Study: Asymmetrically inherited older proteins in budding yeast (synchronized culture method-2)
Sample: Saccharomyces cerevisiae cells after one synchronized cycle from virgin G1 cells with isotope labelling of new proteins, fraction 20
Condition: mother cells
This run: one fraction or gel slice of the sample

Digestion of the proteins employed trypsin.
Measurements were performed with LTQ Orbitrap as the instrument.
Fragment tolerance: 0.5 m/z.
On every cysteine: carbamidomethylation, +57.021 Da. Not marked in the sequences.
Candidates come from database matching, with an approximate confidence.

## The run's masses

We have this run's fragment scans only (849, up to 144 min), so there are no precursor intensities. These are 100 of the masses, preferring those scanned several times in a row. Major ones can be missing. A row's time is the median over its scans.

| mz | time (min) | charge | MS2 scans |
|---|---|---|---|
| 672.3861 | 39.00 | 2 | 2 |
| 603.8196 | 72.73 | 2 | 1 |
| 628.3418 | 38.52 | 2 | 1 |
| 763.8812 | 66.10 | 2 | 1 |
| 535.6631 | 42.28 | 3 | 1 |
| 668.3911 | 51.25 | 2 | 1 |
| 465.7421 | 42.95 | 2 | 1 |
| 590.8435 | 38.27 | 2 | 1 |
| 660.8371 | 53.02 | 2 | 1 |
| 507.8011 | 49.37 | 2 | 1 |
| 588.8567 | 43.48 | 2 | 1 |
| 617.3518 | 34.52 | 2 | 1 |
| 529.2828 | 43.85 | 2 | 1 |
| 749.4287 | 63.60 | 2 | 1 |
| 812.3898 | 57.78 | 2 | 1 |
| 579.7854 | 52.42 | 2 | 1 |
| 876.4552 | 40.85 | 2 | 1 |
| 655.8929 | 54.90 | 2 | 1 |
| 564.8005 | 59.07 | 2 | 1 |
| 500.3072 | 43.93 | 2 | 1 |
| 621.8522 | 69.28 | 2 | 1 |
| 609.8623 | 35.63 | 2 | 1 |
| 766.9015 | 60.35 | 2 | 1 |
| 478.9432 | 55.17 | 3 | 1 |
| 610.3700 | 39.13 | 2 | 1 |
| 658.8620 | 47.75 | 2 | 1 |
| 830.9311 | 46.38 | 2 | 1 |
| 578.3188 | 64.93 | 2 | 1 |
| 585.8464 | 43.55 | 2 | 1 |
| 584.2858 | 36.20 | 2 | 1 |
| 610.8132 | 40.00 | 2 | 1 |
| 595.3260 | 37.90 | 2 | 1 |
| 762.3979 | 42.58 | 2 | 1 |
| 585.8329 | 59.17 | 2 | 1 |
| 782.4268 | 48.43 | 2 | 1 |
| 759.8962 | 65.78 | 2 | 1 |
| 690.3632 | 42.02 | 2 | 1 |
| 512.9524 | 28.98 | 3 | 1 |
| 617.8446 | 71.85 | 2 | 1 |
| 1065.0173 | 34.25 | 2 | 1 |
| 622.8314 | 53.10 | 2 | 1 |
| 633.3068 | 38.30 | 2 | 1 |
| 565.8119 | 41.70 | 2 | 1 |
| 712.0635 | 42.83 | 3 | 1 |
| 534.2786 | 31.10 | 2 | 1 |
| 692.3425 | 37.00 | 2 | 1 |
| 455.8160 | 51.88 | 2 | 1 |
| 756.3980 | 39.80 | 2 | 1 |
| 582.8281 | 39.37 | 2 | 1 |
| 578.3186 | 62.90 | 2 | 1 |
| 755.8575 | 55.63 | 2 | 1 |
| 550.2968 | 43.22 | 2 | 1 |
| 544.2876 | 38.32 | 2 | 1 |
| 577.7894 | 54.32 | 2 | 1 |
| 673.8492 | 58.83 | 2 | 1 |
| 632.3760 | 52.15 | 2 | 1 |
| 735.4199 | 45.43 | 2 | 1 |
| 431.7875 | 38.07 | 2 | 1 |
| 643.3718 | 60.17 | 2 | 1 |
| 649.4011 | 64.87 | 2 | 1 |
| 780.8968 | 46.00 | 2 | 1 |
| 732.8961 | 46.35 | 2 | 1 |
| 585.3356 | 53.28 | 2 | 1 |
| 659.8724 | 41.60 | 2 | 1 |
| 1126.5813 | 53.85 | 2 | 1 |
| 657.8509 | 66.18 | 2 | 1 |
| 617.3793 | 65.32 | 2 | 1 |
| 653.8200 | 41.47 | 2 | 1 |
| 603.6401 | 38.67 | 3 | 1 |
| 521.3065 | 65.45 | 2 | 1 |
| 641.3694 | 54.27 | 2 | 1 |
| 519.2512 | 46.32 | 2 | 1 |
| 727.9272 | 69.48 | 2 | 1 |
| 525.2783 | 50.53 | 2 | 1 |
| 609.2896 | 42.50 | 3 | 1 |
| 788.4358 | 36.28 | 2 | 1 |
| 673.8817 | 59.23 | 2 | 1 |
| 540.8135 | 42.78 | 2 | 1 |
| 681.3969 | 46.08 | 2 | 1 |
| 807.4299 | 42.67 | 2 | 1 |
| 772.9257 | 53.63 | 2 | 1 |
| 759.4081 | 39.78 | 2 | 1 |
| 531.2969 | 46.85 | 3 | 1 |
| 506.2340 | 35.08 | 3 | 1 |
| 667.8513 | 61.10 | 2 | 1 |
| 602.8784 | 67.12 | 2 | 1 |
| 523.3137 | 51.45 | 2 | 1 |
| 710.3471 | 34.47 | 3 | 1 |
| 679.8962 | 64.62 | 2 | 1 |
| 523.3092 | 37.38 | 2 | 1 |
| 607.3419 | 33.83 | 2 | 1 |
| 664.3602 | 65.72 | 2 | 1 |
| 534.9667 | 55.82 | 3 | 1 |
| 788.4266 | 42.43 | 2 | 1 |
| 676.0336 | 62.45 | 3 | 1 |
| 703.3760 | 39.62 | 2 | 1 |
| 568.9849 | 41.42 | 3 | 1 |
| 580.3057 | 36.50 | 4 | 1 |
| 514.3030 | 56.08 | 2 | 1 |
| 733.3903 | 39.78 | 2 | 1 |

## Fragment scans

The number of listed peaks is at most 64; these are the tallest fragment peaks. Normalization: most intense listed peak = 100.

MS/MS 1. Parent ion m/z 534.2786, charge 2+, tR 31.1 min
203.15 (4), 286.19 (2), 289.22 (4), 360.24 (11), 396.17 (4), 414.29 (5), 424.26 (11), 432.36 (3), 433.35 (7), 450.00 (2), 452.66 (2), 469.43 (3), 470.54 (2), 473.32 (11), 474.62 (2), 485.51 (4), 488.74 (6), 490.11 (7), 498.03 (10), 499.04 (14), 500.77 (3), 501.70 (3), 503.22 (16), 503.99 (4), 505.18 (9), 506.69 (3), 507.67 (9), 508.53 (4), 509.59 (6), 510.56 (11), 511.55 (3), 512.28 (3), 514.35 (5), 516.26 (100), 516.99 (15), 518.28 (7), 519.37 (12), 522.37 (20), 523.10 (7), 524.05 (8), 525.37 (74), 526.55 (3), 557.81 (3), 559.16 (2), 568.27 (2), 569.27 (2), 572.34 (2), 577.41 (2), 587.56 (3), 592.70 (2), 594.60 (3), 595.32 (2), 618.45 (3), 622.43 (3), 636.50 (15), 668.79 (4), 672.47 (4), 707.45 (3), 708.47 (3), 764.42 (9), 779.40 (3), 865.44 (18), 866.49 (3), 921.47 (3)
Peptide: TTTGAYIANR
Certainty: high, 99%
Protein: Proteasome subunit beta type-1 (PRE3, P38624)
Peaks accounted for: 525.37: precursor-H2O²⁺; 865.44: y8; 636.50: y5; 424.26: y8-H2O²⁺; 360.24: y3; 473.32: y4; 764.42: y7; 414.29: b5-H2O; 203.15: b2; 289.22: y2; 779.40: b8; 707.45: y6; 432.36: b5; 866.49: y8 M+1; 595.32: b6; 286.19: b3-H2O

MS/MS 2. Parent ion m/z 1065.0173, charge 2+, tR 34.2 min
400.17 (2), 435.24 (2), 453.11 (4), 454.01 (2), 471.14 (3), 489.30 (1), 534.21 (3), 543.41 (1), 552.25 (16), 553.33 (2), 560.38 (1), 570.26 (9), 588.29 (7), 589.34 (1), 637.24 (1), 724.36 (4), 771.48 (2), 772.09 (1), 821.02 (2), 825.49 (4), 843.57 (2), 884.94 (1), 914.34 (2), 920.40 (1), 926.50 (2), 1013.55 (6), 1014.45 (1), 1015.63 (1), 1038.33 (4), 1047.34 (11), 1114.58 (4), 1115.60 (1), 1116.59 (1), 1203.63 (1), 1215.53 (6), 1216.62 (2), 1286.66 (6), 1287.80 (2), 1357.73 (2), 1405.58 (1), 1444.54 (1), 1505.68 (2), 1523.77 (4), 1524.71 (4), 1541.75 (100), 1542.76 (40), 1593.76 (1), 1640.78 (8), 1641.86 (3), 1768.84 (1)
Peptide: STTAGAVPSAATTSTTSTTSNSK
Certainty: high, 99%
Protein: Protein phosphatase PP2A regulatory subunit A (TPD3, P31383)
Peaks accounted for: 1541.75: y16; 1542.76: y16 M+1; 570.26: b7-H2O; 1640.78: y17; 588.29: b7; 1215.53: y12; 1013.55: y10; 1523.77: y16-H2O; 724.36: y7; 1114.58: y11; 471.14: b6-H2O; 1641.86: y17 M+1; 435.24: y4; 926.50: y9; 843.57: b10; 1216.62: y12 M+1; 400.17: b5-H2O; 1593.76: b18; 1116.59: b13; 489.30: b6; 1014.45: y10 M+1; 589.34: b7 M+1; 1115.60: y11 M+1; 1203.63: b14

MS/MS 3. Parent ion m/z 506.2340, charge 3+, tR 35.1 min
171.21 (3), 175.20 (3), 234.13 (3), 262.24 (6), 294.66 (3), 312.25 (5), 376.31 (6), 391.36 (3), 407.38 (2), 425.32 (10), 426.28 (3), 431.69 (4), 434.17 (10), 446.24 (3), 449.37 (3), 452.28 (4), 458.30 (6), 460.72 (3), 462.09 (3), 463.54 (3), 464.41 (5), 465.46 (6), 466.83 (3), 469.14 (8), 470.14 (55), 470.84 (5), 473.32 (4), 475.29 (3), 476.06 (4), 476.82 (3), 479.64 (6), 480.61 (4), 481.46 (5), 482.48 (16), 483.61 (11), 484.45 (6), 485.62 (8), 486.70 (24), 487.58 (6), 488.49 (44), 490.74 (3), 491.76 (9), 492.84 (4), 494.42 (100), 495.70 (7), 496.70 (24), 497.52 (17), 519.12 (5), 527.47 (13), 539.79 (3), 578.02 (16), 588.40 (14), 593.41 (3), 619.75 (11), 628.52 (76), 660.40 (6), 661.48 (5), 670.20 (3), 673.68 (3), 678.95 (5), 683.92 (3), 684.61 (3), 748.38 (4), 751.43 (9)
Peptide: CTTTSSQYYIHR
Certainty: high, 99%
Protein: Stretch-activated cation channel MID1 (MID1, P41821)
Peaks accounted for: 628.52: y10²⁺; 578.02: y9²⁺; 588.40: y4; 527.47: y8²⁺; 425.32: y3; 751.43: y5; 262.24: b2; 312.25: y2; 426.28: y3 M+1; 175.20: y1; 234.13: a2

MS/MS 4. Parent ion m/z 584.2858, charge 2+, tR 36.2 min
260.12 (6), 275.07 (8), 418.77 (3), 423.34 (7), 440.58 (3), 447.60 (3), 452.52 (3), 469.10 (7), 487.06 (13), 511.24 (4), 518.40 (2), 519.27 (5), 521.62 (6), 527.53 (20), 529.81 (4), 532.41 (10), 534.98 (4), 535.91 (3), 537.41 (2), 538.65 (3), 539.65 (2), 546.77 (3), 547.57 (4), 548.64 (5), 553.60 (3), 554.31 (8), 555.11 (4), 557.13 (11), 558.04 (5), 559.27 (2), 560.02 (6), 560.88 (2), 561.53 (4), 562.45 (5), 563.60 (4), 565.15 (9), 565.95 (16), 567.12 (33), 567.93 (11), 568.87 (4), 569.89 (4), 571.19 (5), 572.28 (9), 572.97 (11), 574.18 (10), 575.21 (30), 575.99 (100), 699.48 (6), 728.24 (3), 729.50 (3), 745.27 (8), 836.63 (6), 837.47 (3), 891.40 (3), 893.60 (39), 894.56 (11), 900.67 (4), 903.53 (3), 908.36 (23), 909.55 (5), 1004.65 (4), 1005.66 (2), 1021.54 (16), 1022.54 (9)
Peptide: NCGHIYYIK
Certainty: high, 99%
Protein: Multifunctional methyltransferase subunit TRM112 (TRM112, P53738)
Peaks accounted for: 893.60: y7; 575.21: precursor-H2O²⁺; 908.36: b7; 527.53: y8²⁺; 1021.54: b8; 894.56: y7 M+1; 565.15: b5-NH3; 1022.54: b8 M+1; 275.07: b2; 745.27: b6; 469.10: b4; 423.34: y3; 836.63: y6; 260.12: y2; 699.48: y5; 909.55: b7 M+1; 837.47: y6 M+1; 891.40: b7-NH3; 728.24: b6-NH3

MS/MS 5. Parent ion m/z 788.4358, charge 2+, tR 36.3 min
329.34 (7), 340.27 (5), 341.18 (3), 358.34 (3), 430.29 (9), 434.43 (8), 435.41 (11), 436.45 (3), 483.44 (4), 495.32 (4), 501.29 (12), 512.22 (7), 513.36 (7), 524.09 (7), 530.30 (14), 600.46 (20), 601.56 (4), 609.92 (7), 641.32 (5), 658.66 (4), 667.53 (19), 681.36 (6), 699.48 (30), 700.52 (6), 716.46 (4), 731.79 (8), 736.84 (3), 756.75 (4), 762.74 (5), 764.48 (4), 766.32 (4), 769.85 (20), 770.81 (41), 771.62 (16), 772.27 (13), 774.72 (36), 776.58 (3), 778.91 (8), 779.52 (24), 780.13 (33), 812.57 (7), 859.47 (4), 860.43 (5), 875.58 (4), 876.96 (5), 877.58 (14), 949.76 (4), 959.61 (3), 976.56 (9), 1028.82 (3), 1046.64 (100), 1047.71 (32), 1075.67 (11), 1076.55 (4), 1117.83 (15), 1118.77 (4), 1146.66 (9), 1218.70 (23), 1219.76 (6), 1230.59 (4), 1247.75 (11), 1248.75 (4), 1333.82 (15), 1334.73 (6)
Peptide: NKDTAPHIVVATPGR
Certainty: high, 99%
Protein: ATP-dependent RNA helicase SUB2 (SUB2, Q07478)
Peaks accounted for: 1046.64: y10; 1047.71: y10 M+1; 699.48: y7; 779.52: precursor-H2O²⁺; 1218.70: y12; 600.46: y6; 667.53: y13²⁺; 1333.82: y13; 1117.83: y11; 530.30: b5; 877.58: b8; 501.29: y5; 1075.67: b10; 1247.75: b12; 430.29: y4; 1146.66: b11; 976.56: b9; 731.79: y14²⁺; 609.92: y12²⁺; 329.34: y3; 513.36: b5-NH3; 812.57: y8; 512.22: b5-H2O; 681.36: y7-H2O; 700.52: y7 M+1; 1334.73: y13 M+1; 340.27: b3-H2O; 860.43: b8-NH3; 601.56: y6 M+1; 764.48: b7; 1076.55: b10 M+1; 859.47: b8-H2O; 1248.75: b12 M+1; 959.61: b9-NH3; 358.34: b3

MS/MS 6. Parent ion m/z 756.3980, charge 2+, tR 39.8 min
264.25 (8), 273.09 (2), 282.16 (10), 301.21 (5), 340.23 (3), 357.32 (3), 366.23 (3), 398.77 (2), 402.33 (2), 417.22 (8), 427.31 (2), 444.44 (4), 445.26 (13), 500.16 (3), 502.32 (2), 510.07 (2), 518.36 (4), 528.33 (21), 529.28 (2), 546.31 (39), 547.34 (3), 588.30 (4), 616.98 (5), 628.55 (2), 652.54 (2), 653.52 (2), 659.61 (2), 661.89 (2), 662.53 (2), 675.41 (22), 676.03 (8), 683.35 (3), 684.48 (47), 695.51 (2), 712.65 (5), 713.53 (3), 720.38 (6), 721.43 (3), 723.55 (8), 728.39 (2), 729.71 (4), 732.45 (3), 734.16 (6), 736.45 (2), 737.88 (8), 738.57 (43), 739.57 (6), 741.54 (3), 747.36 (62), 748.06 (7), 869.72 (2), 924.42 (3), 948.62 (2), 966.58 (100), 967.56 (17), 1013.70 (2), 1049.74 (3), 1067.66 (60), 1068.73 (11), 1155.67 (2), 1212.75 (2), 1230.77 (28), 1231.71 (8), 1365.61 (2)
Peptide: SGHYTPIPAGSSPLK
Certainty: high, 99%
Protein: H/ACA ribonucleoprotein complex subunit CBF5 (CBF5, P33322)
Peaks accounted for: 966.58: y10; 747.36: precursor-H2O²⁺; 1067.66: y11; 684.48: y13²⁺; 546.31: b5; 1230.77: y12; 675.41: y13-H2O²⁺; 528.33: b5-H2O; 967.56: y10 M+1; 445.26: b4; 1068.73: y11 M+1; 282.16: b3; 417.22: a4; 264.25: b3-H2O; 1231.71: y12 M+1; 588.30: y6; 444.44: y4; 518.36: a5; 1049.74: y11-H2O; 547.34: b5 M+1; 924.42: b9; 340.23: y3-NH3; 357.32: y3; 1212.75: y12-H2O; 948.62: y10-H2O; 1155.67: b12

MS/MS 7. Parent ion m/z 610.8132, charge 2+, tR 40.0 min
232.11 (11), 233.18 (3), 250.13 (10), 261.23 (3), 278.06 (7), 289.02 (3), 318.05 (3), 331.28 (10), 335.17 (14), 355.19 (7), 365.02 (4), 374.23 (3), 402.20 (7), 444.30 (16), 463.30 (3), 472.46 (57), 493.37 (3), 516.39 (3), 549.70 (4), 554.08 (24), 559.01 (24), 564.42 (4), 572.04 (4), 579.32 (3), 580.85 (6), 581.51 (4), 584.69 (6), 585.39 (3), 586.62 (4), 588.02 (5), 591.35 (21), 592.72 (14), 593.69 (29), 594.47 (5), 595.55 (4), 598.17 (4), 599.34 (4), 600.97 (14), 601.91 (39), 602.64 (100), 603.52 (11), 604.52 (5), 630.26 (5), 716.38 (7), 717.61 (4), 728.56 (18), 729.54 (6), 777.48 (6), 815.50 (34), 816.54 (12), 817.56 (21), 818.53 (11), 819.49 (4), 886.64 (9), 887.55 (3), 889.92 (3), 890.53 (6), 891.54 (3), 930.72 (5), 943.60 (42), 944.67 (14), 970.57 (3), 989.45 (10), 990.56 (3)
Peptide: NYGASHFIVGR
Certainty: high, 99%
Protein: Sulfate adenylyltransferase (MET3, P08536)
Peaks accounted for: 602.64: precursor-NH3²⁺; 472.46: y9²⁺; 943.60: y9; 601.91: precursor-H2O²⁺; 815.50: y7; 554.08: y10²⁺; 591.35: y5; 728.56: y6; 444.30: y4; 944.67: y9 M+1; 335.17: b3; 816.54: y7 M+1; 232.11: y2; 250.13: a2; 989.45: b9; 331.28: y3; 886.64: y8; 278.06: b2; 890.53: b8; 777.48: b7; 729.54: y6 M+1; 630.26: b6; 261.23: b2-NH3; 990.56: b9 M+1; 318.05: b3-NH3; 887.55: y8 M+1; 891.54: b8 M+1; 493.37: b5

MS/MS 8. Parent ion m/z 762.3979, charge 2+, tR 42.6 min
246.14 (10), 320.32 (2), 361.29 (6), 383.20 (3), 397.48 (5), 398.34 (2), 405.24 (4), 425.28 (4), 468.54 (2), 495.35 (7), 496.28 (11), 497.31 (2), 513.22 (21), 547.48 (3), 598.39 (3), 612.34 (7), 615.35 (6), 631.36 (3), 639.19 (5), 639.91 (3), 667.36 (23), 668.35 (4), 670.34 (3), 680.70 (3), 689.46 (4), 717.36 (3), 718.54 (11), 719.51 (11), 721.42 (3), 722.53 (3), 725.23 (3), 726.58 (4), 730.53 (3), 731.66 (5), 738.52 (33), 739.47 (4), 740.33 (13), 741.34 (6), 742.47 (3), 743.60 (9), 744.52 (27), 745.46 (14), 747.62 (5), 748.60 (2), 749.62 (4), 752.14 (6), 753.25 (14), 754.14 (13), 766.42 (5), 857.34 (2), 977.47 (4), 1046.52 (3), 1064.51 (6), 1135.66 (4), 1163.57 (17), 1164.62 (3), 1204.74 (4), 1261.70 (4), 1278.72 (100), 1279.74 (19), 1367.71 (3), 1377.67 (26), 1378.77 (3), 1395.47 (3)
Peptide: RYPSYVPNSVDVK
Certainty: high, 99%
Protein: Serine/threonine-protein kinase KIN2 (KIN2, P13186)
Peaks accounted for: 1278.72: b11; 1377.67: b12; 667.36: b5; 1279.74: b11 M+1; 1163.57: b10; 753.25: precursor-H2O²⁺; 740.33: y7-H2O; 246.14: y2; 361.29: y3; 1064.51: b9; 766.42: b6; 1204.74: y11; 977.47: b8; 1135.66: a10; 668.35: b5 M+1; 1378.77: b12 M+1; 1367.71: y12; 1046.52: b9-H2O; 1164.62: b10 M+1

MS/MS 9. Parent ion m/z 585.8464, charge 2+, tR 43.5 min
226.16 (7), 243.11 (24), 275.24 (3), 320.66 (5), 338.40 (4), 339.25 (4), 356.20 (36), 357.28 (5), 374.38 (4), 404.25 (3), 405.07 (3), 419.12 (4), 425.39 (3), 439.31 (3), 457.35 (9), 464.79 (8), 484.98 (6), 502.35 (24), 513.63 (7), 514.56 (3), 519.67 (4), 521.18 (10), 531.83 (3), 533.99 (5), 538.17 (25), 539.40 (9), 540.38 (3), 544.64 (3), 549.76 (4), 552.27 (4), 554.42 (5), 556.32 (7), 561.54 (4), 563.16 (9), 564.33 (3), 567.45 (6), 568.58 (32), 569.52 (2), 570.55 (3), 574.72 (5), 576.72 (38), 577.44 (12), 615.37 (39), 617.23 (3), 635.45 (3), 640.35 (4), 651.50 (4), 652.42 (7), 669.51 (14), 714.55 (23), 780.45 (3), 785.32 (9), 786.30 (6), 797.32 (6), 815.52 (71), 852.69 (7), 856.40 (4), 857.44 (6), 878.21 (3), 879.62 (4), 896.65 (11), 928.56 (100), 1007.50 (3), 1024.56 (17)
Peptide: NQITVLQVQK
Certainty: high, 99%
Protein: ER membrane protein complex subunit 4 (EMC4, P53073)
Peaks accounted for: 928.56: y8; 815.52: y7; 615.37: y5; 576.72: precursor-H2O²⁺; 356.20: b3; 538.17: b5-H2O; 243.11: b2; 502.35: y4; 714.55: y6; 1024.56: b9; 669.51: b6; 896.65: b8; 457.35: b4; 464.79: y8²⁺; 556.32: b5; 652.42: b6-NH3; 226.16: b2-NH3; 374.38: y3; 651.50: b6-H2O; 780.45: b7-NH3; 275.24: y2; 439.31: b4-H2O; 1007.50: b9-NH3

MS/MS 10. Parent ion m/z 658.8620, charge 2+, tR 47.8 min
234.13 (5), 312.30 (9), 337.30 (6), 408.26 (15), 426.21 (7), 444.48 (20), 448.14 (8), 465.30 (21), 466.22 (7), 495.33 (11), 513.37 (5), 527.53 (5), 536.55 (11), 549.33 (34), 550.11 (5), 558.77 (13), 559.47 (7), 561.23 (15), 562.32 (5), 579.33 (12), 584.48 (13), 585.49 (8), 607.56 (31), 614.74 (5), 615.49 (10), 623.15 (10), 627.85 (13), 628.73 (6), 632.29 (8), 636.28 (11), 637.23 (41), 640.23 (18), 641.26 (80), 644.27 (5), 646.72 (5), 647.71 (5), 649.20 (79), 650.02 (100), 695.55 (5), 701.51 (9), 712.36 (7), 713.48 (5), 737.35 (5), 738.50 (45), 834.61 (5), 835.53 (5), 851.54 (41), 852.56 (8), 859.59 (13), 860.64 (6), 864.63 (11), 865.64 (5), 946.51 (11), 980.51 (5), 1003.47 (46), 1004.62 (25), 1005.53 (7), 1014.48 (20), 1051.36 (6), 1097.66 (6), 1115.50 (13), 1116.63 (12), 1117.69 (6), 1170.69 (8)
Peptide: SNTYITTAGAALK[+6.0201]
Certainty: high, 99%
Protein: Cysteine--tRNA ligase (YNL247W, P53852)
Peaks accounted for: 650.02: precursor-H2O²⁺; 738.50: y8; 851.54: y9; 637.23: y7; 549.33: y11-H2O²⁺; 465.30: y5; 1014.48: y10; 561.23: b5-H2O; 408.26: y4; 558.77: y11²⁺; 1115.50: y11; 579.33: b5; 536.55: y6; 615.49: y12²⁺; 852.56: y9 M+1; 448.14: b4-H2O; 426.21: y9²⁺; 1051.36: b11; 337.30: y3; 1097.66: y11-H2O; 980.51: b10

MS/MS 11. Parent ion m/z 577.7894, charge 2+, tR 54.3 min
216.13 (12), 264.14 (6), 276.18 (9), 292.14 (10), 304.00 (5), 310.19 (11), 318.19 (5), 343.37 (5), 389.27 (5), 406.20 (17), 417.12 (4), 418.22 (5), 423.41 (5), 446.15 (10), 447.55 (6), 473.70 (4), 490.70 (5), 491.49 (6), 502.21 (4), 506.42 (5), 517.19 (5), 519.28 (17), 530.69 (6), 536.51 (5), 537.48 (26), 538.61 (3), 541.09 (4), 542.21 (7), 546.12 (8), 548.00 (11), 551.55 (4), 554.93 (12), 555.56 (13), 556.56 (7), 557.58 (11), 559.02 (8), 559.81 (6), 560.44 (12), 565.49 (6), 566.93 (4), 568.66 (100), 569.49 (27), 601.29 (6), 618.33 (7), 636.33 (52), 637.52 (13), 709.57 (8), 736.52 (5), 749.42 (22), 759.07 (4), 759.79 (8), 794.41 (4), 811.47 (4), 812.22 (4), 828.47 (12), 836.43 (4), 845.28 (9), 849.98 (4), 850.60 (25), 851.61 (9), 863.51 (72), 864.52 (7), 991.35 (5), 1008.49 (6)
Peptide: CMNIVNIYK
Certainty: high, 99%
Protein: Carbamoyl phosphate synthase arginine-specific large chain (CPA2, P03965)
Peaks accounted for: 568.66: precursor-H2O²⁺; 863.51: y7; 636.33: y5; 537.48: y4; 749.42: y6; 519.28: b4; 406.20: b3; 637.52: y5 M+1; 828.47: b7-NH3; 310.19: y2; 292.14: b2; 845.28: b7; 864.52: y7 M+1; 618.33: b5; 601.29: b5-NH3; 264.14: a2; 1008.49: b8; 423.41: y3; 502.21: b4-NH3; 538.61: y4 M+1

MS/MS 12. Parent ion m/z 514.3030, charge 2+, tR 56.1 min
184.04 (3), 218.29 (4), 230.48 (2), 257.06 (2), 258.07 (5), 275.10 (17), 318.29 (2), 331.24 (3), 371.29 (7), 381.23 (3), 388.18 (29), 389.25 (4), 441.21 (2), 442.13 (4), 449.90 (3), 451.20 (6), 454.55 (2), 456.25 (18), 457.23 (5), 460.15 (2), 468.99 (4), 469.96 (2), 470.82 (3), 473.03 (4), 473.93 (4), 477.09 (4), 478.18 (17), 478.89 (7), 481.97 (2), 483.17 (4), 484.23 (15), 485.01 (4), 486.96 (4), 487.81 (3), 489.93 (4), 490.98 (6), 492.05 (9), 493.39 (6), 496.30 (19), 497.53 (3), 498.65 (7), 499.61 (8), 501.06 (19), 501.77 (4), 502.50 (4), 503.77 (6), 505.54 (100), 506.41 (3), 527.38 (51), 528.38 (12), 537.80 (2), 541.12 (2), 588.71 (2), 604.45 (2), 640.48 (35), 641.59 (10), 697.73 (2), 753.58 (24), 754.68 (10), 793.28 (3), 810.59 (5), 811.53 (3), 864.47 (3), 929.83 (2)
Peptide: CNLIPVIAK
Certainty: high, 98%
Protein: Cell division control protein 3 (CDC3, P32457)
Peaks accounted for: 505.54: precursor-H2O²⁺; 527.38: y5; 640.48: y6; 388.18: b3; 753.58: y7; 275.10: b2; 484.23: b4-NH3; 528.38: y5 M+1; 641.59: y6 M+1; 754.68: y7 M+1; 371.29: b3-NH3; 258.07: b2-NH3; 810.59: b7; 218.29: y2; 389.25: b3 M+1; 483.17: b4-H2O; 331.24: y3; 864.47: b8-NH3; 811.53: b7 M+1; 257.06: b2-H2O

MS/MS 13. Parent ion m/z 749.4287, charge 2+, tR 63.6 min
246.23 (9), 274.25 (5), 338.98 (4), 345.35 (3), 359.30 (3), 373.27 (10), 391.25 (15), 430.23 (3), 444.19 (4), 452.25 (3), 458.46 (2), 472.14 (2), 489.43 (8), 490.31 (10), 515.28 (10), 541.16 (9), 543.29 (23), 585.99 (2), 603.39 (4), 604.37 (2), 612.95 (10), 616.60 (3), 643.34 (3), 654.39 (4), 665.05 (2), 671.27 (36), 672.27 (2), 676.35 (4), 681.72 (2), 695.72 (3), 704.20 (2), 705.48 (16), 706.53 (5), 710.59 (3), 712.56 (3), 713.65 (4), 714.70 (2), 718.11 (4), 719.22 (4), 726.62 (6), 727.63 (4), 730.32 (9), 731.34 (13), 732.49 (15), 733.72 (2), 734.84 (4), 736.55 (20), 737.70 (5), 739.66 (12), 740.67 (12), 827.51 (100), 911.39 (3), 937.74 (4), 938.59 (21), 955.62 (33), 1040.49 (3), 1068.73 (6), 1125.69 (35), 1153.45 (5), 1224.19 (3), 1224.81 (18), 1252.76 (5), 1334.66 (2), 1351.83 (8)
Peptide: CIVGLQPNGTIVVK
Certainty: high, 99%
Protein: Alpha N-terminal protein methyltransferase 1 (TAE1, P38340)
Peaks accounted for: 827.51: y8; 671.27: b6; 1125.69: y11; 955.62: y9; 543.29: b5; 938.59: y9-NH3; 1224.81: y12; 373.27: b3; 612.95: y12²⁺; 515.28: a5; 730.32: y7; 246.23: y2; 1351.83: b13; 1068.73: y10; 274.25: b2; 1252.76: b12; 654.39: b6-NH3; 643.34: a6; 1040.49: b10; 430.23: b4; 712.56: y7-H2O; 458.46: y4; 672.27: b6 M+1

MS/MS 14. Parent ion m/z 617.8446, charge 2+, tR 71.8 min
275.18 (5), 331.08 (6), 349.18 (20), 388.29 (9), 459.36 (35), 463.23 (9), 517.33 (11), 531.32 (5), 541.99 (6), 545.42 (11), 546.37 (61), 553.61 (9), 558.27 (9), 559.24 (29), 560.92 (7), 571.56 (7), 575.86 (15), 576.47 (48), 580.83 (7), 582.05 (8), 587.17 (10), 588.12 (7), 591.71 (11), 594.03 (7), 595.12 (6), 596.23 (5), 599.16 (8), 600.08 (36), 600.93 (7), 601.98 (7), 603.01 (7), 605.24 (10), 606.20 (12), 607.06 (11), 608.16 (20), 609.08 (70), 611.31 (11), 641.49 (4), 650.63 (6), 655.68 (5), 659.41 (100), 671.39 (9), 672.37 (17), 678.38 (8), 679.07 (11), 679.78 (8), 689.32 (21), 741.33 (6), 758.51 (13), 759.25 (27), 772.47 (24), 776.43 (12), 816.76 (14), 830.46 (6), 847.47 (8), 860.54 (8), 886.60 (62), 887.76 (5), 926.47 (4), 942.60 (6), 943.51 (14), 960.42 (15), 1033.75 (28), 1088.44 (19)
Peptide: NSFNILSAIQK
Certainty: high, 99%
Protein: ATP-dependent RNA helicase DBP5 (DBP5, P20449)
Peaks accounted for: 659.41: y6; 609.08: precursor-H2O²⁺; 886.60: y8; 546.37: y5; 576.47: b5; 459.36: y4; 559.24: b5-NH3; 1033.75: y9; 759.25: b7-NH3; 772.47: y7; 689.32: b6; 349.18: b3; 1088.44: b10; 672.37: b6-NH3; 960.42: b9; 943.51: b9-NH3; 758.51: b7-H2O; 776.43: b7; 517.33: y9²⁺; 463.23: b4; 558.27: b5-H2O; 388.29: y3; 671.39: b6-H2O; 847.47: b8; 560.92: y10²⁺; 830.46: b8-NH3; 942.60: b9-H2O; 331.08: b3-H2O; 275.18: y2; 887.76: y8 M+1; 641.49: y6-H2O

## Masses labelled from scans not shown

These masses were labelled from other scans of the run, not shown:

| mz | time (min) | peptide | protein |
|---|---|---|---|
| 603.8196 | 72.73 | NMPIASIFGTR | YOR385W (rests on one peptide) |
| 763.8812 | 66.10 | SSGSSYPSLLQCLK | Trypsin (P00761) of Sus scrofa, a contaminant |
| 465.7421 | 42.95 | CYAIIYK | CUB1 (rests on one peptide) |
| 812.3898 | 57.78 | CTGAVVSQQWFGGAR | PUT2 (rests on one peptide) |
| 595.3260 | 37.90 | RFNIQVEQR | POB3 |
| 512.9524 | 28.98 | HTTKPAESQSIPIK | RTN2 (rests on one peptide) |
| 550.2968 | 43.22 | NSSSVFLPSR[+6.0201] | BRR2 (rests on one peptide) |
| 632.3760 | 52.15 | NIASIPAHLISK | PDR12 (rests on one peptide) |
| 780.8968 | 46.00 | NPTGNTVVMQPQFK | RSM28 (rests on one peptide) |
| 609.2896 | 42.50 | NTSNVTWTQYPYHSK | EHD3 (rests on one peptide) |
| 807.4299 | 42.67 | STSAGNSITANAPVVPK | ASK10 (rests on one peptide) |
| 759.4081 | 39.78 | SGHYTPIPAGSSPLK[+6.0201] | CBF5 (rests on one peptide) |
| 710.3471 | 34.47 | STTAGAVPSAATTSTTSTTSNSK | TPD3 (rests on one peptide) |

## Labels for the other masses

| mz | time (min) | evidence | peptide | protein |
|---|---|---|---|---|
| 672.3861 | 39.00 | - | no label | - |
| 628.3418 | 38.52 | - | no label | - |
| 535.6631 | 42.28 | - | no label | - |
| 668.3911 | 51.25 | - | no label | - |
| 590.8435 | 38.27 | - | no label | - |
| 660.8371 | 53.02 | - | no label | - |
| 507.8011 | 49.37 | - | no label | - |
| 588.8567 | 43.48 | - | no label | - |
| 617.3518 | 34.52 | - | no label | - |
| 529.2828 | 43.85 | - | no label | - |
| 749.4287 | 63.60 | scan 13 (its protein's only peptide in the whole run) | CIVGLQPNGTIVVK | TAE1 (rests on one peptide) |
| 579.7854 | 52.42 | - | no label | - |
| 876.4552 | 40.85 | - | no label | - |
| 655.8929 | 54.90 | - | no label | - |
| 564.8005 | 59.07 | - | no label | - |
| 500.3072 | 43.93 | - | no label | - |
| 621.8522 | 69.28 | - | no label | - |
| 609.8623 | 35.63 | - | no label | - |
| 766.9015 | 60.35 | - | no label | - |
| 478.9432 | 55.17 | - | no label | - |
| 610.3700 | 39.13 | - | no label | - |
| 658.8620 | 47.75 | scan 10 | SNTYITTAGAALK[+6.0201] | YNL247W |
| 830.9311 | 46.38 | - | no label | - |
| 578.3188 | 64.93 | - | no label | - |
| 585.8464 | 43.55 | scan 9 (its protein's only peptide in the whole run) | NQITVLQVQK | EMC4 (rests on one peptide) |
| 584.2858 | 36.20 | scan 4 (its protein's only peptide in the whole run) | NCGHIYYIK | TRM112 (rests on one peptide) |
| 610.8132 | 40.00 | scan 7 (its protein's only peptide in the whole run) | NYGASHFIVGR | MET3 (rests on one peptide) |
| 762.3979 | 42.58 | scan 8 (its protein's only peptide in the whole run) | RYPSYVPNSVDVK | KIN2 (rests on one peptide) |
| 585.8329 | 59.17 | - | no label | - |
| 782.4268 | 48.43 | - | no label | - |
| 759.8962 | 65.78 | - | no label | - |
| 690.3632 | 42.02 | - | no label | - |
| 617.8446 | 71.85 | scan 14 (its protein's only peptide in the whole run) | NSFNILSAIQK | DBP5 (rests on one peptide) |
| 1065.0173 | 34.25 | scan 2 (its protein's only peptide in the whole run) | STTAGAVPSAATTSTTSTTSNSK | TPD3 (rests on one peptide) |
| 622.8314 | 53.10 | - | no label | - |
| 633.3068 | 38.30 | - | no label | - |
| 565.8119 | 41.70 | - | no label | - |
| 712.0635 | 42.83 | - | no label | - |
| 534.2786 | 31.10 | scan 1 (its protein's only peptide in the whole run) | TTTGAYIANR | PRE3 (rests on one peptide) |
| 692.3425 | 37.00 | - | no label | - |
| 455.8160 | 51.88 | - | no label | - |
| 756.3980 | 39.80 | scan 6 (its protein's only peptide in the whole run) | SGHYTPIPAGSSPLK | CBF5 (rests on one peptide) |
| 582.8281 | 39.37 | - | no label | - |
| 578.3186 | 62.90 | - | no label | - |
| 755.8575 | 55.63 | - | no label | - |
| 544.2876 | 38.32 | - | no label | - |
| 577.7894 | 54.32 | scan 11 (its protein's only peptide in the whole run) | CMNIVNIYK | CPA2 (rests on one peptide) |
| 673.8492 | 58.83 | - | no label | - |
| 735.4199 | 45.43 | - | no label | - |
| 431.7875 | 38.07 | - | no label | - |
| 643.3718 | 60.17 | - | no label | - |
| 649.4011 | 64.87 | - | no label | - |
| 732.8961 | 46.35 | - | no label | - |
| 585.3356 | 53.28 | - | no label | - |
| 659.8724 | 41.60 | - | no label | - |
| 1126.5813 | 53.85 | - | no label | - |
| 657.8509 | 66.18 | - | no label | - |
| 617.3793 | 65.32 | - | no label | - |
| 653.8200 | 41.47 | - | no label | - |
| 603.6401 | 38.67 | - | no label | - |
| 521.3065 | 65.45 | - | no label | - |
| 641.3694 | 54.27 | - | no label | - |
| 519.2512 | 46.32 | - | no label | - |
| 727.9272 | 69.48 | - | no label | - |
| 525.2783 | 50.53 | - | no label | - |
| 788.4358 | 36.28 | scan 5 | NKDTAPHIVVATPGR | SUB2 |
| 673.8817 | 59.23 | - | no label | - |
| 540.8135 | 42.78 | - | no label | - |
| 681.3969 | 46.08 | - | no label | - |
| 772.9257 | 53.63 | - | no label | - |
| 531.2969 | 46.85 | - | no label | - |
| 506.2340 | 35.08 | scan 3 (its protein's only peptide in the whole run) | CTTTSSQYYIHR | MID1 (rests on one peptide) |
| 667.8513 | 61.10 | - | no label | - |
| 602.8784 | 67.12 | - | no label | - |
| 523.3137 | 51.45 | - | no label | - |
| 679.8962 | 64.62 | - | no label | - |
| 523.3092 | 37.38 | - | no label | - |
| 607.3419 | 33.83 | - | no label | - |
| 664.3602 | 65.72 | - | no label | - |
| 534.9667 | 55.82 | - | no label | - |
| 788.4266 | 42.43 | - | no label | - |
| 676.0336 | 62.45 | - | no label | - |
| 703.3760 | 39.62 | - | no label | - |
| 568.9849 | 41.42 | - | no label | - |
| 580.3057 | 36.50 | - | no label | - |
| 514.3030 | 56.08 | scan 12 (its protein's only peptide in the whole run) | CNLIPVIAK | CDC3 (rests on one peptide) |
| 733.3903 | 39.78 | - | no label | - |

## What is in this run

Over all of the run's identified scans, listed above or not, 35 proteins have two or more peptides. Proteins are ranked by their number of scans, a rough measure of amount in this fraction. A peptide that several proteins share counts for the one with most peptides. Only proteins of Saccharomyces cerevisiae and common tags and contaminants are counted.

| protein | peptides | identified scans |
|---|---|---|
| Glyceraldehyde-3-phosphate dehydrogenase 1 (TDH1, P00360) (or a close relative) | 3 | 39 |
| Pyruvate decarboxylase isozyme 1 (PDC1, P06169) | 4 | 14 |
| Pyruvate kinase 1 (CDC19, P00549) | 3 | 9 |
| Fatty acid synthase subunit beta (FAS1, P07149) | 5 | 8 |
| Polyadenylate-binding protein, cytoplasmic and nuclear (PAB1, P04147) | 3 | 6 |
| Small ribosomal subunit protein uS17A (RPS11A, P0CX47) | 2 | 6 |
| Cysteine--tRNA ligase (YNL247W, P53852) | 3 | 4 |
| Nucleoporin NSP1 (NSP1, P14907) | 3 | 4 |
| Nucleoporin NUP2 (NUP2, P32499) | 3 | 3 |
| Isoleucine--tRNA ligase, cytoplasmic (ILS1, P09436) | 3 | 3 |
| Heme A synthase COX15 (COX15, P40086) | 2 | 3 |
| Large ribosomal subunit protein uL4A (RPL4A, P10664) | 2 | 3 |
| ATP-dependent RNA helicase SUB2 (SUB2, Q07478) | 2 | 3 |
| Fructose-bisphosphate aldolase (FBA1, P14540) | 2 | 3 |
| T-complex protein 1 subunit alpha (TCP1, P12612) | 2 | 2 |
| Coatomer subunit beta' (SEC27, P41811) | 2 | 2 |
| ATP-dependent RNA helicase DBP2 (DBP2, P24783) | 2 | 2 |
| NET1-associated nuclear protein 1 (NAN1, Q02931) | 2 | 2 |
| Protein YGP1 (YGP1, P38616) | 2 | 2 |
| D-arabinono-1,4-lactone oxidase (ALO1, P54783) | 2 | 2 |
| Zinc finger protein GIS2 (GIS2, P53849) | 2 | 2 |
| Phosphoglycerate mutase 1 (GPM1, P00950) | 2 | 2 |
| Protein transport protein SEC23 (SEC23, P15303) | 2 | 2 |
| Eukaryotic translation initiation factor 3 subunit B (PRT1, P06103) | 2 | 2 |
| Mitochondrial oxaloacetate transport protein (OAC1, P32332) | 2 | 2 |
| Asparagine--tRNA ligase, cytoplasmic (DED81, P38707) | 2 | 2 |
| Transketolase 1 (TKL1, P23254) | 2 | 2 |
| Mannose-1-phosphate guanyltransferase (PSA1, P41940) | 2 | 2 |
| FACT complex subunit POB3 (POB3, Q04636) | 2 | 2 |
| NAD-specific glutamate dehydrogenase (GDH2, P33327) | 2 | 2 |
| Large ribosomal subunit protein eL21A (RPL21A, Q02753) (or a close relative) | 2 | 2 |
| Actin patches distal protein 1 (APD1, P38281) | 2 | 2 |
| Protein SCP160 (SCP160, P06105) | 2 | 2 |
| Trypsin (P00761, Sus scrofa), a common contaminant | 2 | 2 |
| Keratin, type II cytoskeletal 1 (KRT1, P04264, Homo sapiens), a common contaminant | 2 | 2 |